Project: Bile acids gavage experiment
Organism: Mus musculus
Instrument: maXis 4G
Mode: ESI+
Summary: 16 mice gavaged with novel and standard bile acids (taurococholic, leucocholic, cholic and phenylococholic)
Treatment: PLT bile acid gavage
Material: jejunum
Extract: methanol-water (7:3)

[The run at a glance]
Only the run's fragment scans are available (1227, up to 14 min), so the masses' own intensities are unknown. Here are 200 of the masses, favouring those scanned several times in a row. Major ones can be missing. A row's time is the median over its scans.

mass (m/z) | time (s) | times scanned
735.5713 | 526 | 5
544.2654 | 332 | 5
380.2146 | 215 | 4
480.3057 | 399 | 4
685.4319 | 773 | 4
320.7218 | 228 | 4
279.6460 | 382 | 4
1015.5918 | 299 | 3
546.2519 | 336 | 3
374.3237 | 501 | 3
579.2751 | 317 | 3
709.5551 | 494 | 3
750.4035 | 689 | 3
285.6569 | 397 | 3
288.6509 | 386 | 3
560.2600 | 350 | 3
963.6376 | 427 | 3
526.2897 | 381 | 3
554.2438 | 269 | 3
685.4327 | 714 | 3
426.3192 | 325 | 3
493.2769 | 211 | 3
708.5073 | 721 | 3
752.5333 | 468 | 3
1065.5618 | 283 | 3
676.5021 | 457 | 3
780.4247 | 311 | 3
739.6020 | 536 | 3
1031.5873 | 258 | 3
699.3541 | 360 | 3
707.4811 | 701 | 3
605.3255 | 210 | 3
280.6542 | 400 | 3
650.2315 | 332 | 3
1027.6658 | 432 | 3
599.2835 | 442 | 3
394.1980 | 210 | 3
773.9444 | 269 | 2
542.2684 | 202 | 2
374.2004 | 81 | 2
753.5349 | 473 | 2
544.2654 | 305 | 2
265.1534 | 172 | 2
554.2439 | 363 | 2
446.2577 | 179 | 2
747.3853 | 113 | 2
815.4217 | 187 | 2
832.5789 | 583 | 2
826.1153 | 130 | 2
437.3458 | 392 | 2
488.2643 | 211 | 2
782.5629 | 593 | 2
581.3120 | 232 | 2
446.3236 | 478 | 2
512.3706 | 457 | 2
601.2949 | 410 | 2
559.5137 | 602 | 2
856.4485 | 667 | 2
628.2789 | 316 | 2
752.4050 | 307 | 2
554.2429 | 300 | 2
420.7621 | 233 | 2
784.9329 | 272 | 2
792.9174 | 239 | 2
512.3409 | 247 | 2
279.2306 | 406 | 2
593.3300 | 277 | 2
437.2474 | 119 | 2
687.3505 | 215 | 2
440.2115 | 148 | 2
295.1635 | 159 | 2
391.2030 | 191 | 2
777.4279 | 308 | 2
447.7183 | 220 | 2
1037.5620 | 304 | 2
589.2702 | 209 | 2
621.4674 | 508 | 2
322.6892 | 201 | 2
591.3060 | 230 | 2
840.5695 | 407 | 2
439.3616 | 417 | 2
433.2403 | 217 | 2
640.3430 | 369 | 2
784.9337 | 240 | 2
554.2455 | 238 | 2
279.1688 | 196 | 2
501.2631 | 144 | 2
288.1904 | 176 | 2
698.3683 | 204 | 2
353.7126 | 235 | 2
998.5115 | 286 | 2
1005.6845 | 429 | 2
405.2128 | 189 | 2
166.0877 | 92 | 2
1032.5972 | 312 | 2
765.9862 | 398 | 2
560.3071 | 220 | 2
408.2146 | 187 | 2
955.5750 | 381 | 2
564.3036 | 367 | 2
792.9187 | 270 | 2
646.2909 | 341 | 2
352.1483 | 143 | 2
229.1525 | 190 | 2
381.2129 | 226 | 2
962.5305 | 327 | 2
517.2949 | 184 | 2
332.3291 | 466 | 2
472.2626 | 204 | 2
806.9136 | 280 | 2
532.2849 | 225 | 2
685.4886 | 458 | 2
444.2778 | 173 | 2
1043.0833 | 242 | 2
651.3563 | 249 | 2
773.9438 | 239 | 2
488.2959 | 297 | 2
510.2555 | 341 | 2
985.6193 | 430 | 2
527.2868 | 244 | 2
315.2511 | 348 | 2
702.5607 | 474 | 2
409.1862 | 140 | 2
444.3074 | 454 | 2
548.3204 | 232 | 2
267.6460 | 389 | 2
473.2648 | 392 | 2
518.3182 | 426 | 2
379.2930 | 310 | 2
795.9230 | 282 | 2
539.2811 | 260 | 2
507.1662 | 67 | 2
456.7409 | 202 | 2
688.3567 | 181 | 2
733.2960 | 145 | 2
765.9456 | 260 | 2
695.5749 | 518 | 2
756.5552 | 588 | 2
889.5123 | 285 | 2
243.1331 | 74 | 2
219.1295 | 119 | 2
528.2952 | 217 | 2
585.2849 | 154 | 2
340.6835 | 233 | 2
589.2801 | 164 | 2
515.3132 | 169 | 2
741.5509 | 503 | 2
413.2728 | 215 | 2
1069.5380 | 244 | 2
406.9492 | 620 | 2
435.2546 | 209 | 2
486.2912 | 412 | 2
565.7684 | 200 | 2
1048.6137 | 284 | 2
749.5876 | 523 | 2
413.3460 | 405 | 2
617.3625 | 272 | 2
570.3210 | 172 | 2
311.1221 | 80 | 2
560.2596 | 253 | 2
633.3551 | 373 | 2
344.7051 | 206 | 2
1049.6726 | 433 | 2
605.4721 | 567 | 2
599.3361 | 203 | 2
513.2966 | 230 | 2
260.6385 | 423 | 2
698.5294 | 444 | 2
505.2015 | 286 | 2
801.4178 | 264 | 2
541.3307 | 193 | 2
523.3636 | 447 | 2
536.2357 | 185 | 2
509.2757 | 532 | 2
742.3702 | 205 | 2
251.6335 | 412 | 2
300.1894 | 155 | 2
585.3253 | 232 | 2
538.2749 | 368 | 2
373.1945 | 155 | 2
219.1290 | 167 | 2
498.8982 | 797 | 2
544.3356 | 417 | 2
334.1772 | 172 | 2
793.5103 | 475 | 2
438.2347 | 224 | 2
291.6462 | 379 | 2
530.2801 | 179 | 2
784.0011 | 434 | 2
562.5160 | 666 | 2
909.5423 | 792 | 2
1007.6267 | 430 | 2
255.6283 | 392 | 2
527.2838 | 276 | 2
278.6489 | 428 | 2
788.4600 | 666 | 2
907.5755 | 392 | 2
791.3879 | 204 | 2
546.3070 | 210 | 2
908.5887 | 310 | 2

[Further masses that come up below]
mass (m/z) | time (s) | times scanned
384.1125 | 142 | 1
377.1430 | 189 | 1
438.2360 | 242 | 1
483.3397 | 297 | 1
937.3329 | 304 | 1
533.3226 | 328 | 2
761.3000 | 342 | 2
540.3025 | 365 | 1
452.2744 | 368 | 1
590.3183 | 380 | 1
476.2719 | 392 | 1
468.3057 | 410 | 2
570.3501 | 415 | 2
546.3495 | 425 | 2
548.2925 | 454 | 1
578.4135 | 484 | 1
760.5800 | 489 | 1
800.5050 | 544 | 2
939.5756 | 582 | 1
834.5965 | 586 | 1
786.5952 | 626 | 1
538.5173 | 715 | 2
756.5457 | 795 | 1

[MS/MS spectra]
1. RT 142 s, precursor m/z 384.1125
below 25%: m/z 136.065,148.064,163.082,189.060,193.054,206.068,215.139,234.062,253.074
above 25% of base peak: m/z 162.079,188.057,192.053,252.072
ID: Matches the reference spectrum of S-N6-succinyladenosine. Formula C14H17N5O8, ion [M+H]+, structure O=C(O)CC(Nc1ncnc2c1ncn2C1OC(CO)C(O)C1O)C(=O)O. Isomers are not excluded.
Fragment ions:
206.068 C8H8N5O2+
192.053 C7H6N5O2+
188.057 C8H6N5O+
162.079 C9H10N2O+•

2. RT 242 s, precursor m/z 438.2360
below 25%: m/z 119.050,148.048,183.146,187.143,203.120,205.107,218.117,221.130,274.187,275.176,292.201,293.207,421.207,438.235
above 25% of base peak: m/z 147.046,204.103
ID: Likely Dicoumaroyl Spermidine, O=C(C=Cc1ccc(O)cc1)NCCCCNCCCNC(=O)C=Cc1ccc(O)cc1 (C25H31N3O4, [M+H]+).

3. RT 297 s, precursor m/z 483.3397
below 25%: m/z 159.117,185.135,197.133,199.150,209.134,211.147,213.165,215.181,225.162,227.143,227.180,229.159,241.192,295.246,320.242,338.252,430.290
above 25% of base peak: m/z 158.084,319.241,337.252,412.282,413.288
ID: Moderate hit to glycocholic acid, CC(CCC(=O)NCC(=O)O)C1CCC2C3C(O)CC4CC(O)CCC4(C)C3CC(O)C12C; C26H43NO6 as [M+NH4]+. The formula is firmer than the structure. Compound class: Steroids and steroid derivatives.
Fragment ions:
412.282 C23H40O6+•
337.252 C24H33O+
319.241 C19H31N2O2+
241.192 C13H25N2O2+
229.159 C16H21O+
227.180 C17H23+
227.143 C16H19O+
213.165 C16H21+
209.134 C16H17+
199.150 C15H19+
159.117 C12H15+
158.084 C10H10N2+•

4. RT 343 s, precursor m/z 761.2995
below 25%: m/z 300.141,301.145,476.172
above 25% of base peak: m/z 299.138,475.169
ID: [M+H]+ of C39H44N4O12; a weak lead is Bilirubin glucuronide, C=CC1=C(C)C(=Cc2[nH]c(Cc3[nH]c(C=C4NC(=O)C(C)=C4C=C)c(C)c3CCC(=O)O)c(CCC(=O)OC3OC(C(=O)O)C(O)C(O)C3O)c2C)NC1=O or something close to it. Estimated probability 0.53. Likely class: Tetrapyrroles and derivatives.
Fragment ions:
299.138 C17H19N2O3+
Structure candidates for C39H44N4O12 [M+H]+, most likely first:
23% Bilirubin glucuronide, C=CC1=C(C)C(=Cc2[nH]c(Cc3[nH]c(C=C4NC(=O)C(C)=C4C=C)c(C)c3CCC(=O)O)c(CCC(=O)OC3OC(C(=O)O)C(O)C(O)C3O)c2C)NC1=O
21% mono(glucosyluronic acid)bilirubin, C=CC1=C(C)C(=Cc2[nH]c(Cc3[nH]c(C=C4NC(=O)C(C)=C4C=C)c(C)c3CCC(=O)OC3OC(C(=O)O)C(O)C(O)C3O)c(CCC(=O)O)c2C)NC1=O
3% C=CC1=C(C)C(=Cc2[nH]c(Cc3[nH]c(C=C4NC(=O)C(C)=C4C=C)c(C)c3CCC(=O)O)c(CCC(=O)OC3C(O)C(O)OC(C(=O)O)C3O)c2C)NC1=O
3% C=CC1=C(C)C(=Cc2[nH]c(Cc3[nH]c(C=C4NC(=O)C(C)=C4C=C)c(C)c3CCC(=O)O)c(CCC(=O)OC3C(O)OC(C(=O)O)C(O)C3O)c2C)NC1=O
50% something else

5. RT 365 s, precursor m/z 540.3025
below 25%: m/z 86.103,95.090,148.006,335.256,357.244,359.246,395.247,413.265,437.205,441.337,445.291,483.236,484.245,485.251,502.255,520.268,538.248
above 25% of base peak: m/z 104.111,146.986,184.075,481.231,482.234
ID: Probably LPC 18:3, C26H48NO7P, as [M+Na]+. Estimated probability 0.86.
Fragment ions:
484.245 C22H40NNaO7P+
481.231 C23H39NaO7P+
437.205 C21H35NaO6P+
335.256 C19H36NaO3+

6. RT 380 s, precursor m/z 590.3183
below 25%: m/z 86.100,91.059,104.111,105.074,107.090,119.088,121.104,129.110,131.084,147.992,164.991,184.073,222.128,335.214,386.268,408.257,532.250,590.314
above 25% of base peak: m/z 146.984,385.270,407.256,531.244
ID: A weak lead: LPC 22:6, C30H50NO7P, [M+Na]+. Estimated probability 0.64.
Fragment ions:
222.128 C16H16N+
146.984 C4H4O4P+

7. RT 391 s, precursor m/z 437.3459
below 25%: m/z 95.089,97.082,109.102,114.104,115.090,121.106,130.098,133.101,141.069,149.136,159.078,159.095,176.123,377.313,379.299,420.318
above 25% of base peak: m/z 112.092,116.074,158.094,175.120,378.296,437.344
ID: FA 18:2 amide of arginine, C24H44N4O3, [M+H]+ (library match). Double-bond position and branching are not determined. Compound class: N-acyl amide.
Fragment ions:
175.120 C6H15N4O2+
133.101 C10H13+
130.098 C5H12N3O+
109.102 C8H13+

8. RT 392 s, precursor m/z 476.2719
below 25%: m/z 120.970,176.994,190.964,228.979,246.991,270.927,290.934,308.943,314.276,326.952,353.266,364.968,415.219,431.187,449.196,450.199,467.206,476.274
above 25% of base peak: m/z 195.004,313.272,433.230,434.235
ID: A weak lead: LPE 16:0, C21H44NO7P, [M+Na]+.

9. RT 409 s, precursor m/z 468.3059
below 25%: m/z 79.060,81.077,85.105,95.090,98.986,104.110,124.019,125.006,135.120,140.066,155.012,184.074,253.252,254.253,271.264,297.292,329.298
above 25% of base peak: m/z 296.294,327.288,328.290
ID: Fragments are those of a lysophosphatidylethanolamine. Mass fits LPE 17:0, C22H46NO7P, as [M+H]+. The spectrum gives chain length, not branching or attachment site.
Fragment ions:
296.294 C19H38NO+

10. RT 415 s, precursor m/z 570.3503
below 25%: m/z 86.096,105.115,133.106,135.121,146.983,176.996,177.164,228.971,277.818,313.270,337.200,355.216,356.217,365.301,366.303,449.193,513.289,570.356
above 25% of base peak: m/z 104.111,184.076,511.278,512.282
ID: A weak lead: LPC 20:2, C28H54NO7P, [M+Na]+. Estimated probability 0.52.
Fragment ions:
570.356 C28H54NNaO7P+ (precursor)
511.278 C25H45NaO7P+
184.076 C12H10NO+

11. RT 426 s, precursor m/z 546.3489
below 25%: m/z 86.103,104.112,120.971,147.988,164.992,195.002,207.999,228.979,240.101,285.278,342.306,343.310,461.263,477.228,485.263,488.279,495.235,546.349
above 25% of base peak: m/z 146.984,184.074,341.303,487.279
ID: Probably LPC 18:0, C26H54NO7P, as [M+Na]+. Estimated probability 0.77.
Fragment ions:
546.349 C26H54NNaO7P+ (precursor)
488.279 C22H44NNaO7P+
487.279 C23H45NaO7P+
461.263 C21H43NaO7P+
285.278 C18H37O2+
207.999 C3H8NNaO6P+
164.992 C2H7NaO5P+
146.984 C4H4O4P+

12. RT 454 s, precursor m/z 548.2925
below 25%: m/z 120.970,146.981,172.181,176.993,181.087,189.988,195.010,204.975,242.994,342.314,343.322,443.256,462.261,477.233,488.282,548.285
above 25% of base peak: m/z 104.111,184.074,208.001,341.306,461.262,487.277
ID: A weak lead: LPS 18:0, C24H48NO9P, [M+Na]+. Estimated probability 0.52.
Fragment ions:
343.322 C21H43O3+
342.314 C22H41NNa+
341.306 C21H41O3+
189.988 C3H6NNaO5P+
181.087 C10H13O3+
176.993 C3H7NaO5P+
146.981 C2H5NaO4P+
120.970 C2H2O4P+

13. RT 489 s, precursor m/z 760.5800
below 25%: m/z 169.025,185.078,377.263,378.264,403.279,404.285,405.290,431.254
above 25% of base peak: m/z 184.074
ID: Fragments are those of a phosphatidylcholine. Mass fits PC 34:1, C42H82NO8P, as [M+H]+. Only the total of carbons and double bonds is known.
Fragment ions:
184.074 C5H15NO4P+

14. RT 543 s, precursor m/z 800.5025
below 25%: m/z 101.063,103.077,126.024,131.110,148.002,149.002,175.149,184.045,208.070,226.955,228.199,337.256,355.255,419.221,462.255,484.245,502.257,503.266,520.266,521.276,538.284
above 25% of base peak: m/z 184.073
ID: A weak lead: PC 34:5;O3, C42H74NO11P, [M+H]+. Estimated probability 0.59.
Fragment ions:
520.266 C24H43NO9P+
502.257 C24H41NO8P+
484.245 C24H39NO7P+
184.073 C5H15NO4P+
184.045 C4H10NO7+
175.149 C13H19+
103.077 C5H11O2+

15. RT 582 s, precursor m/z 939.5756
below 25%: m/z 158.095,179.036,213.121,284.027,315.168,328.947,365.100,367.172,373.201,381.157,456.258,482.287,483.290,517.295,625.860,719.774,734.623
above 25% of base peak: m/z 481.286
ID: [2M+Na]+ of C28H43O3P; best candidate, uncertain: bis(2,4-ditert-butylphenyl) hydrogen phosphite, CC(C)(C)c1ccc(OP(O)Oc2ccc(C(C)(C)C)cc2C(C)(C)C)c(C(C)(C)C)c1. Estimated probability 0.51. Likely class: Benzene and substituted derivatives. Another ion of the same compound would help confirm this.

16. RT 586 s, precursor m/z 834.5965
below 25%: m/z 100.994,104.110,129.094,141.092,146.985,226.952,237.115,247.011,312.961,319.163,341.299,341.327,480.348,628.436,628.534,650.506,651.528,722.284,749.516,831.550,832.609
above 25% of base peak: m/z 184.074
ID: [M+H]+ of PC 40:6, C48H84NO8P. Estimated probability 1.00.
Fragment ions:
749.516 C43H74O8P+
628.534 C40H70NO4+
628.436 C34H63NO7P+
184.074 C5H15NO4P+
146.985 C4H4O4P+
141.092 C8H13O2+

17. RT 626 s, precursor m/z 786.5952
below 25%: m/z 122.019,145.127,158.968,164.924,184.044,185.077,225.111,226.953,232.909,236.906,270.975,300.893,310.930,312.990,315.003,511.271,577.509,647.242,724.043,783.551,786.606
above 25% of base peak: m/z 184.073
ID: Fragments are those of a phosphatidylcholine. Mass fits PC 36:2, C44H84NO8P, as [M+H]+. Sum composition; the individual chains are not resolved.
Fragment ions:
786.606 C44H85NO8P+ (precursor)
184.073 C5H15NO4P+

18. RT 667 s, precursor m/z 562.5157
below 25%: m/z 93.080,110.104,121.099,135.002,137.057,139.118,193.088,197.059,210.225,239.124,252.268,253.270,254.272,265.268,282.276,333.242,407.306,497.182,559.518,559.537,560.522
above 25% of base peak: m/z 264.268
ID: Probably Cer 36:3;O2, C36H67NO3, as [M+H]+. A better scan would help confirm this. Estimated probability 0.76.
Fragment ions:
264.268 C18H34N+
252.268 C17H34N+

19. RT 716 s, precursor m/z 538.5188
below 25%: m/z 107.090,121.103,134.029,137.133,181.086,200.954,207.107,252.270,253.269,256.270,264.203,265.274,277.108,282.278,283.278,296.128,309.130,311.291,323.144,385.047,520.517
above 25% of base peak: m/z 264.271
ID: ceramide; Cer 18:1;O2/16:0; C34H67NO3; [M+H]+. Double-bond positions are not determined.
Fragment ions:
252.270 C17H34N+

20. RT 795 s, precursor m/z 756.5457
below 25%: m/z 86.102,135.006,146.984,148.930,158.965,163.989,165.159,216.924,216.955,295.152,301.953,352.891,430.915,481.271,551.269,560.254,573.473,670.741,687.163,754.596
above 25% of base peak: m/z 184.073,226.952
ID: Probably PC 34:3, C42H78NO8P, as [M+H]+. Estimated probability 0.73.
Fragment ions:
184.073 C5H15NO4P+
146.984 C4H4O4P+

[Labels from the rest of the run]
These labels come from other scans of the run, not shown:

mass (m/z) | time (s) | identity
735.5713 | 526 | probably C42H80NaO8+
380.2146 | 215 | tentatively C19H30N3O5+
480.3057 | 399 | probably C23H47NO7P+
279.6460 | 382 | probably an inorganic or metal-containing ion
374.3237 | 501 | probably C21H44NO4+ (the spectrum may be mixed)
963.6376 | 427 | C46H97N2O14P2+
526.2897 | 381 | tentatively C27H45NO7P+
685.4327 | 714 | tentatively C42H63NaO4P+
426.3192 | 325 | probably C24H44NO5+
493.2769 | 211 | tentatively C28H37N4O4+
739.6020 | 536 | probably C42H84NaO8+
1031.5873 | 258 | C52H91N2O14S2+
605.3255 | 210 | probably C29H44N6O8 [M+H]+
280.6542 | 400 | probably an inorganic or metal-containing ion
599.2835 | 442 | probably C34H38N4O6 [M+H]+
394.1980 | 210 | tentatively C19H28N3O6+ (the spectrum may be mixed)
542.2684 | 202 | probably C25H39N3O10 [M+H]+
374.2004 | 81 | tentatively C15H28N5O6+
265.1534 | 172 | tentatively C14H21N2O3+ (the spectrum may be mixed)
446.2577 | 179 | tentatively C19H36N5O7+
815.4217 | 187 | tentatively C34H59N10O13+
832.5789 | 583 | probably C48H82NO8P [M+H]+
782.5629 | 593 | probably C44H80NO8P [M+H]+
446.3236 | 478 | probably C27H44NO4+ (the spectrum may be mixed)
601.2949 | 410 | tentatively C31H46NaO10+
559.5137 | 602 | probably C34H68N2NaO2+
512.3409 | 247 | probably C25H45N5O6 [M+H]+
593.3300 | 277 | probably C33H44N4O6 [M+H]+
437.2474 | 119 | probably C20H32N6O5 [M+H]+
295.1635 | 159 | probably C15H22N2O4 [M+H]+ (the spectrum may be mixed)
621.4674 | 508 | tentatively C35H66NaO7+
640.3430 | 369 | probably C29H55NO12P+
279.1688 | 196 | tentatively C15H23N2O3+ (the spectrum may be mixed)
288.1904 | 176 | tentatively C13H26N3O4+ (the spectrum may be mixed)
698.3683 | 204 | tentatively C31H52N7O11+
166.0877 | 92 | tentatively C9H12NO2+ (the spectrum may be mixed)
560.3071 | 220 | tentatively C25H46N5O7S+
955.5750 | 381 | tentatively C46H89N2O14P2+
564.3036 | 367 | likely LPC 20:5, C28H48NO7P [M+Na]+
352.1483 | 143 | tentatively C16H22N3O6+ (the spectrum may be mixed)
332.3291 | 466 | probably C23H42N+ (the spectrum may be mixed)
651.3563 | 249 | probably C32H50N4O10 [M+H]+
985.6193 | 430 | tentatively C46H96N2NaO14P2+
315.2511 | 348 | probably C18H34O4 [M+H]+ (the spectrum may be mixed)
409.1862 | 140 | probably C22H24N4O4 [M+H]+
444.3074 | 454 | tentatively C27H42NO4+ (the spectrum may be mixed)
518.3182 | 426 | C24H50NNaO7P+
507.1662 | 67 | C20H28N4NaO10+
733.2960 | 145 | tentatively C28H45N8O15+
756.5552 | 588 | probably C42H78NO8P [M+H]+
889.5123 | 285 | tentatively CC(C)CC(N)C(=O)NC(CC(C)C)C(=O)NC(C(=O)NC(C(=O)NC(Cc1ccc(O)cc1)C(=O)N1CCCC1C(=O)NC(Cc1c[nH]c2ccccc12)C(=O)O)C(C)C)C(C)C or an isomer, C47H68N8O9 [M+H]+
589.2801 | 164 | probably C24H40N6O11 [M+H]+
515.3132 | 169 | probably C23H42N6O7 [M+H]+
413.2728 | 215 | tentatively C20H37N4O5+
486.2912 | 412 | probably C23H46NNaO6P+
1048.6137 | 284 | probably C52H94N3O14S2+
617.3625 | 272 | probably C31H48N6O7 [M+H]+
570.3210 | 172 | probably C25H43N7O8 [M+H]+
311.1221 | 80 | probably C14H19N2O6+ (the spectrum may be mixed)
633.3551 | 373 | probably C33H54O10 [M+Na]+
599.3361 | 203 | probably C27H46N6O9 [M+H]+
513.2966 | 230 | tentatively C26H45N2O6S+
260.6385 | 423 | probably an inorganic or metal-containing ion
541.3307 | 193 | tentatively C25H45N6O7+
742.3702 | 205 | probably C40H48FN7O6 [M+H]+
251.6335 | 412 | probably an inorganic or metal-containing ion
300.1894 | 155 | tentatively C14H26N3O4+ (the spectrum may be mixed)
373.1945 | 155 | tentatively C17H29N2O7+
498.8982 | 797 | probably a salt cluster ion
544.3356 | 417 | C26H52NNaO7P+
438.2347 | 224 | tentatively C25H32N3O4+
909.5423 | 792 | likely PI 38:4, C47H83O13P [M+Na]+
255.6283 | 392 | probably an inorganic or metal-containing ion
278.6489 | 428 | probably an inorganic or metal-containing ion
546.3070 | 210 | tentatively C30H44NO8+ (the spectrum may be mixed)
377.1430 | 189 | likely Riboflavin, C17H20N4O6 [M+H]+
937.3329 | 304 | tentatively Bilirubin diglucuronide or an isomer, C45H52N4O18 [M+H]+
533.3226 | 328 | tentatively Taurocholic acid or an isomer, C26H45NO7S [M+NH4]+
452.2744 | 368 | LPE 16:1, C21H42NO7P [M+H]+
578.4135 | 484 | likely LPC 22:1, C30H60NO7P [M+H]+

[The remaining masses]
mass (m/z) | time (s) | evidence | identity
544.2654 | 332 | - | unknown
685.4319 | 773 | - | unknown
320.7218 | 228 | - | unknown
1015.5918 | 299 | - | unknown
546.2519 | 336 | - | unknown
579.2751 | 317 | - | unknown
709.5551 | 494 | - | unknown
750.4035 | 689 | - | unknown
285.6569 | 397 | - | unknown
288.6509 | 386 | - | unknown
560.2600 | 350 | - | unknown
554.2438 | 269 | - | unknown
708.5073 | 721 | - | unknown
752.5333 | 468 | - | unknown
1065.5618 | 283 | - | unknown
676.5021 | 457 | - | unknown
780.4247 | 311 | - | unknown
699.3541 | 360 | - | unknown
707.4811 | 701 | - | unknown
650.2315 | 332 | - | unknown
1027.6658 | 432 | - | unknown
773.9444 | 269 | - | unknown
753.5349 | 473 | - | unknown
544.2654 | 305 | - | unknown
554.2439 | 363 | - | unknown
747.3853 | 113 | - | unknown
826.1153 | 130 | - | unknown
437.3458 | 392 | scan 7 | putatively FA 18:2 amide of arginine, C24H44N4O3 [M+H]+
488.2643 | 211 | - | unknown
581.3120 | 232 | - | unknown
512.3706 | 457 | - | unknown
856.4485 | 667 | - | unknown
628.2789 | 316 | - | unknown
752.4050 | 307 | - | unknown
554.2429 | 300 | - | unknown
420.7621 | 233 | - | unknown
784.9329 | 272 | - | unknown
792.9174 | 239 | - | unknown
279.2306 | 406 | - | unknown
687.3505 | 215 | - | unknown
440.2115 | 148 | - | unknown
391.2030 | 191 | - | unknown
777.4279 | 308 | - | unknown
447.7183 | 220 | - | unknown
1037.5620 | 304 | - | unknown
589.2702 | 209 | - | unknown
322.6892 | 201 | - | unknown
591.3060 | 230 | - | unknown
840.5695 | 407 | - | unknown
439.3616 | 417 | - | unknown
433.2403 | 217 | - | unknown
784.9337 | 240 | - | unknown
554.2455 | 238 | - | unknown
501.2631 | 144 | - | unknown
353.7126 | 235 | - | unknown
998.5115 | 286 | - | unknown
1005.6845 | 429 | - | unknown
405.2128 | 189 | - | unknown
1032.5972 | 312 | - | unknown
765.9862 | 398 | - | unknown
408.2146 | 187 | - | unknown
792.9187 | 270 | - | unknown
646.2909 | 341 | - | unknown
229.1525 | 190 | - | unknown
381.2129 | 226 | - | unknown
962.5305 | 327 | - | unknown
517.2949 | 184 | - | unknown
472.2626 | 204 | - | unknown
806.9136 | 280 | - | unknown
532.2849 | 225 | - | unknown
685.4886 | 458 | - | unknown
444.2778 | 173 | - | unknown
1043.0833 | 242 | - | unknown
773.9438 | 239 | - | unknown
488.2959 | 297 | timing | probably [M+Na]+ of the molecule that gives 483.3397 (tentatively glycocholic acid or an isomer)
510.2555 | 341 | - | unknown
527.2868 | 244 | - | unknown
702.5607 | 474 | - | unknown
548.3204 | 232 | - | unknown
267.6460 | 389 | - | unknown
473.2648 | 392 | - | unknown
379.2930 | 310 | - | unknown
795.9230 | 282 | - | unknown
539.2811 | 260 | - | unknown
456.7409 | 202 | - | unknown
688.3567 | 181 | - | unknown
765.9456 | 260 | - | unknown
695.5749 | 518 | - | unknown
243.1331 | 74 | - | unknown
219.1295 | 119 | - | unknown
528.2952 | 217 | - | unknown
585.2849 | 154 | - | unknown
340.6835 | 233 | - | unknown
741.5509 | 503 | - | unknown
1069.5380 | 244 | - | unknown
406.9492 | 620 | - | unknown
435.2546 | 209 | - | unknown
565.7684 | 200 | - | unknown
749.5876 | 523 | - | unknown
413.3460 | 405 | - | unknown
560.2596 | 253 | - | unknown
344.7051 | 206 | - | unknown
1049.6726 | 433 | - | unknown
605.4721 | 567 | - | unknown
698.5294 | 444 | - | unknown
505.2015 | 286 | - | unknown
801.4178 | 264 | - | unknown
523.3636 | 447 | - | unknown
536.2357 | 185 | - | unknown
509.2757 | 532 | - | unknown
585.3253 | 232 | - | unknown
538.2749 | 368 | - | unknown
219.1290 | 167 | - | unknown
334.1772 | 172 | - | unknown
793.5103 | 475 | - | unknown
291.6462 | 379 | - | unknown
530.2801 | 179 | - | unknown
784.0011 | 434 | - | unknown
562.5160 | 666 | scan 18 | likely Cer 36:3;O2, C36H67NO3 [M+H]+
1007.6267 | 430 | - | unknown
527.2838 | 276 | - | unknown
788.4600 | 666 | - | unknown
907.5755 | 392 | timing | probably [2M+H]+ of the molecule that gives 476.2719 (tentatively LPE 16:0)
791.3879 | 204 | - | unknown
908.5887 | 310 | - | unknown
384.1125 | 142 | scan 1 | putatively S-N6-succinyladenosine, C14H17N5O8 [M+H]+
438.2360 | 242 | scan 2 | likely Dicoumaroyl Spermidine, C25H31N3O4 [M+H]+
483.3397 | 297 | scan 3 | tentatively glycocholic acid or an isomer, C26H43NO6 [M+NH4]+
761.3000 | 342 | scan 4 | tentatively Bilirubin glucuronide or an isomer, C39H44N4O12 [M+H]+
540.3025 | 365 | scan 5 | likely LPC 18:3, C26H48NO7P [M+Na]+
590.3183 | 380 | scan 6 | tentatively LPC 22:6, C30H50NO7P [M+Na]+
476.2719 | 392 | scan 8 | tentatively LPE 16:0, C21H44NO7P [M+Na]+
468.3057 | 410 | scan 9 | LPE 17:0, C22H46NO7P [M+H]+
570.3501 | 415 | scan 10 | tentatively LPC 20:2, C28H54NO7P [M+Na]+
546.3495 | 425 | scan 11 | likely LPC 18:0, C26H54NO7P [M+Na]+
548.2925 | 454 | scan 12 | tentatively LPS 18:0, C24H48NO9P [M+Na]+
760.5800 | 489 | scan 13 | PC 34:1, C42H82NO8P [M+H]+
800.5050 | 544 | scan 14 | tentatively PC 34:5;O3, C42H74NO11P [M+H]+
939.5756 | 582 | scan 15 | tentatively bis(2,4-ditert-butylphenyl) hydrogen phosphite, C28H43O3P [2M+Na]+, usually a lab contaminant
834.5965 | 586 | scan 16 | PC 40:6, C48H84NO8P [M+H]+
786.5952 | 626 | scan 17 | PC 36:2, C44H84NO8P [M+H]+
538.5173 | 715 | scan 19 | Cer 18:1;O2/16:0, C34H67NO3 [M+H]+
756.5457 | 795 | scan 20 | likely PC 34:3, C42H78NO8P [M+H]+

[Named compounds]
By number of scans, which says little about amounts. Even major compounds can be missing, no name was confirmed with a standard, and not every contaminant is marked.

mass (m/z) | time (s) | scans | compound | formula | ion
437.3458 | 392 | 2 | putatively FA 18:2 amide of arginine | C24H44N4O3 | [M+H]+
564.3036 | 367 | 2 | likely LPC 20:5 | C28H48NO7P | [M+Na]+
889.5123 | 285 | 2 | tentatively CC(C)CC(N)C(=O)NC(CC(C)C)C(=O)NC(C(=O)NC(C(=O)NC(Cc1ccc(O)cc1)C(=O)N1CCCC1C(=O)NC(Cc1c[nH]c2ccccc12)C(=O)O)C(C)C)C(C)C or an isomer | C47H68N8O9 | [M+H]+
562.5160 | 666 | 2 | likely Cer 36:3;O2 | C36H67NO3 | [M+H]+
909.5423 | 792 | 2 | likely PI 38:4 | C47H83O13P | [M+Na]+
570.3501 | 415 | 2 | tentatively LPC 20:2 | C28H54NO7P | [M+Na]+
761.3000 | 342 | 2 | tentatively Bilirubin glucuronide or an isomer | C39H44N4O12 | [M+H]+
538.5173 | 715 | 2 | Cer 18:1;O2/16:0 | C34H67NO3 | [M+H]+
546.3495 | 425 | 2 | likely LPC 18:0 | C26H54NO7P | [M+Na]+
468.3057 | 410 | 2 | LPE 17:0 | C22H46NO7P | [M+H]+
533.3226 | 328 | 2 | tentatively Taurocholic acid or an isomer | C26H45NO7S | [M+NH4]+
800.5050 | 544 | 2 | tentatively PC 34:5;O3 | C42H74NO11P | [M+H]+
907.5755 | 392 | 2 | tentatively LPE 16:0 | C21H44NO7P | probably [2M+H]+
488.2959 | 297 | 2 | tentatively glycocholic acid or an isomer | C26H43NO6 | probably [M+Na]+
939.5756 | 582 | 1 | tentatively bis(2,4-ditert-butylphenyl) hydrogen phosphite, usually a lab contaminant | C28H43O3P | [2M+Na]+
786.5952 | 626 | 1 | PC 36:2 | C44H84NO8P | [M+H]+
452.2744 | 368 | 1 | LPE 16:1 | C21H42NO7P | [M+H]+
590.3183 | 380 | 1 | tentatively LPC 22:6 | C30H50NO7P | [M+Na]+
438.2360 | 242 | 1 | likely Dicoumaroyl Spermidine | C25H31N3O4 | [M+H]+
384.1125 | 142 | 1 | putatively S-N6-succinyladenosine | C14H17N5O8 | [M+H]+
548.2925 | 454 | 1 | tentatively LPS 18:0 | C24H48NO9P | [M+Na]+
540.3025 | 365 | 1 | likely LPC 18:3 | C26H48NO7P | [M+Na]+
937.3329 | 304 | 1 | tentatively Bilirubin diglucuronide or an isomer | C45H52N4O18 | [M+H]+
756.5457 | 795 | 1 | likely PC 34:3 | C42H78NO8P | [M+H]+
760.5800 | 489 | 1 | PC 34:1 | C42H82NO8P | [M+H]+
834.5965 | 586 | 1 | PC 40:6 | C48H84NO8P | [M+H]+
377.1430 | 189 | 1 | likely Riboflavin | C17H20N4O6 | [M+H]+
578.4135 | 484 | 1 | likely LPC 22:1 | C30H60NO7P | [M+H]+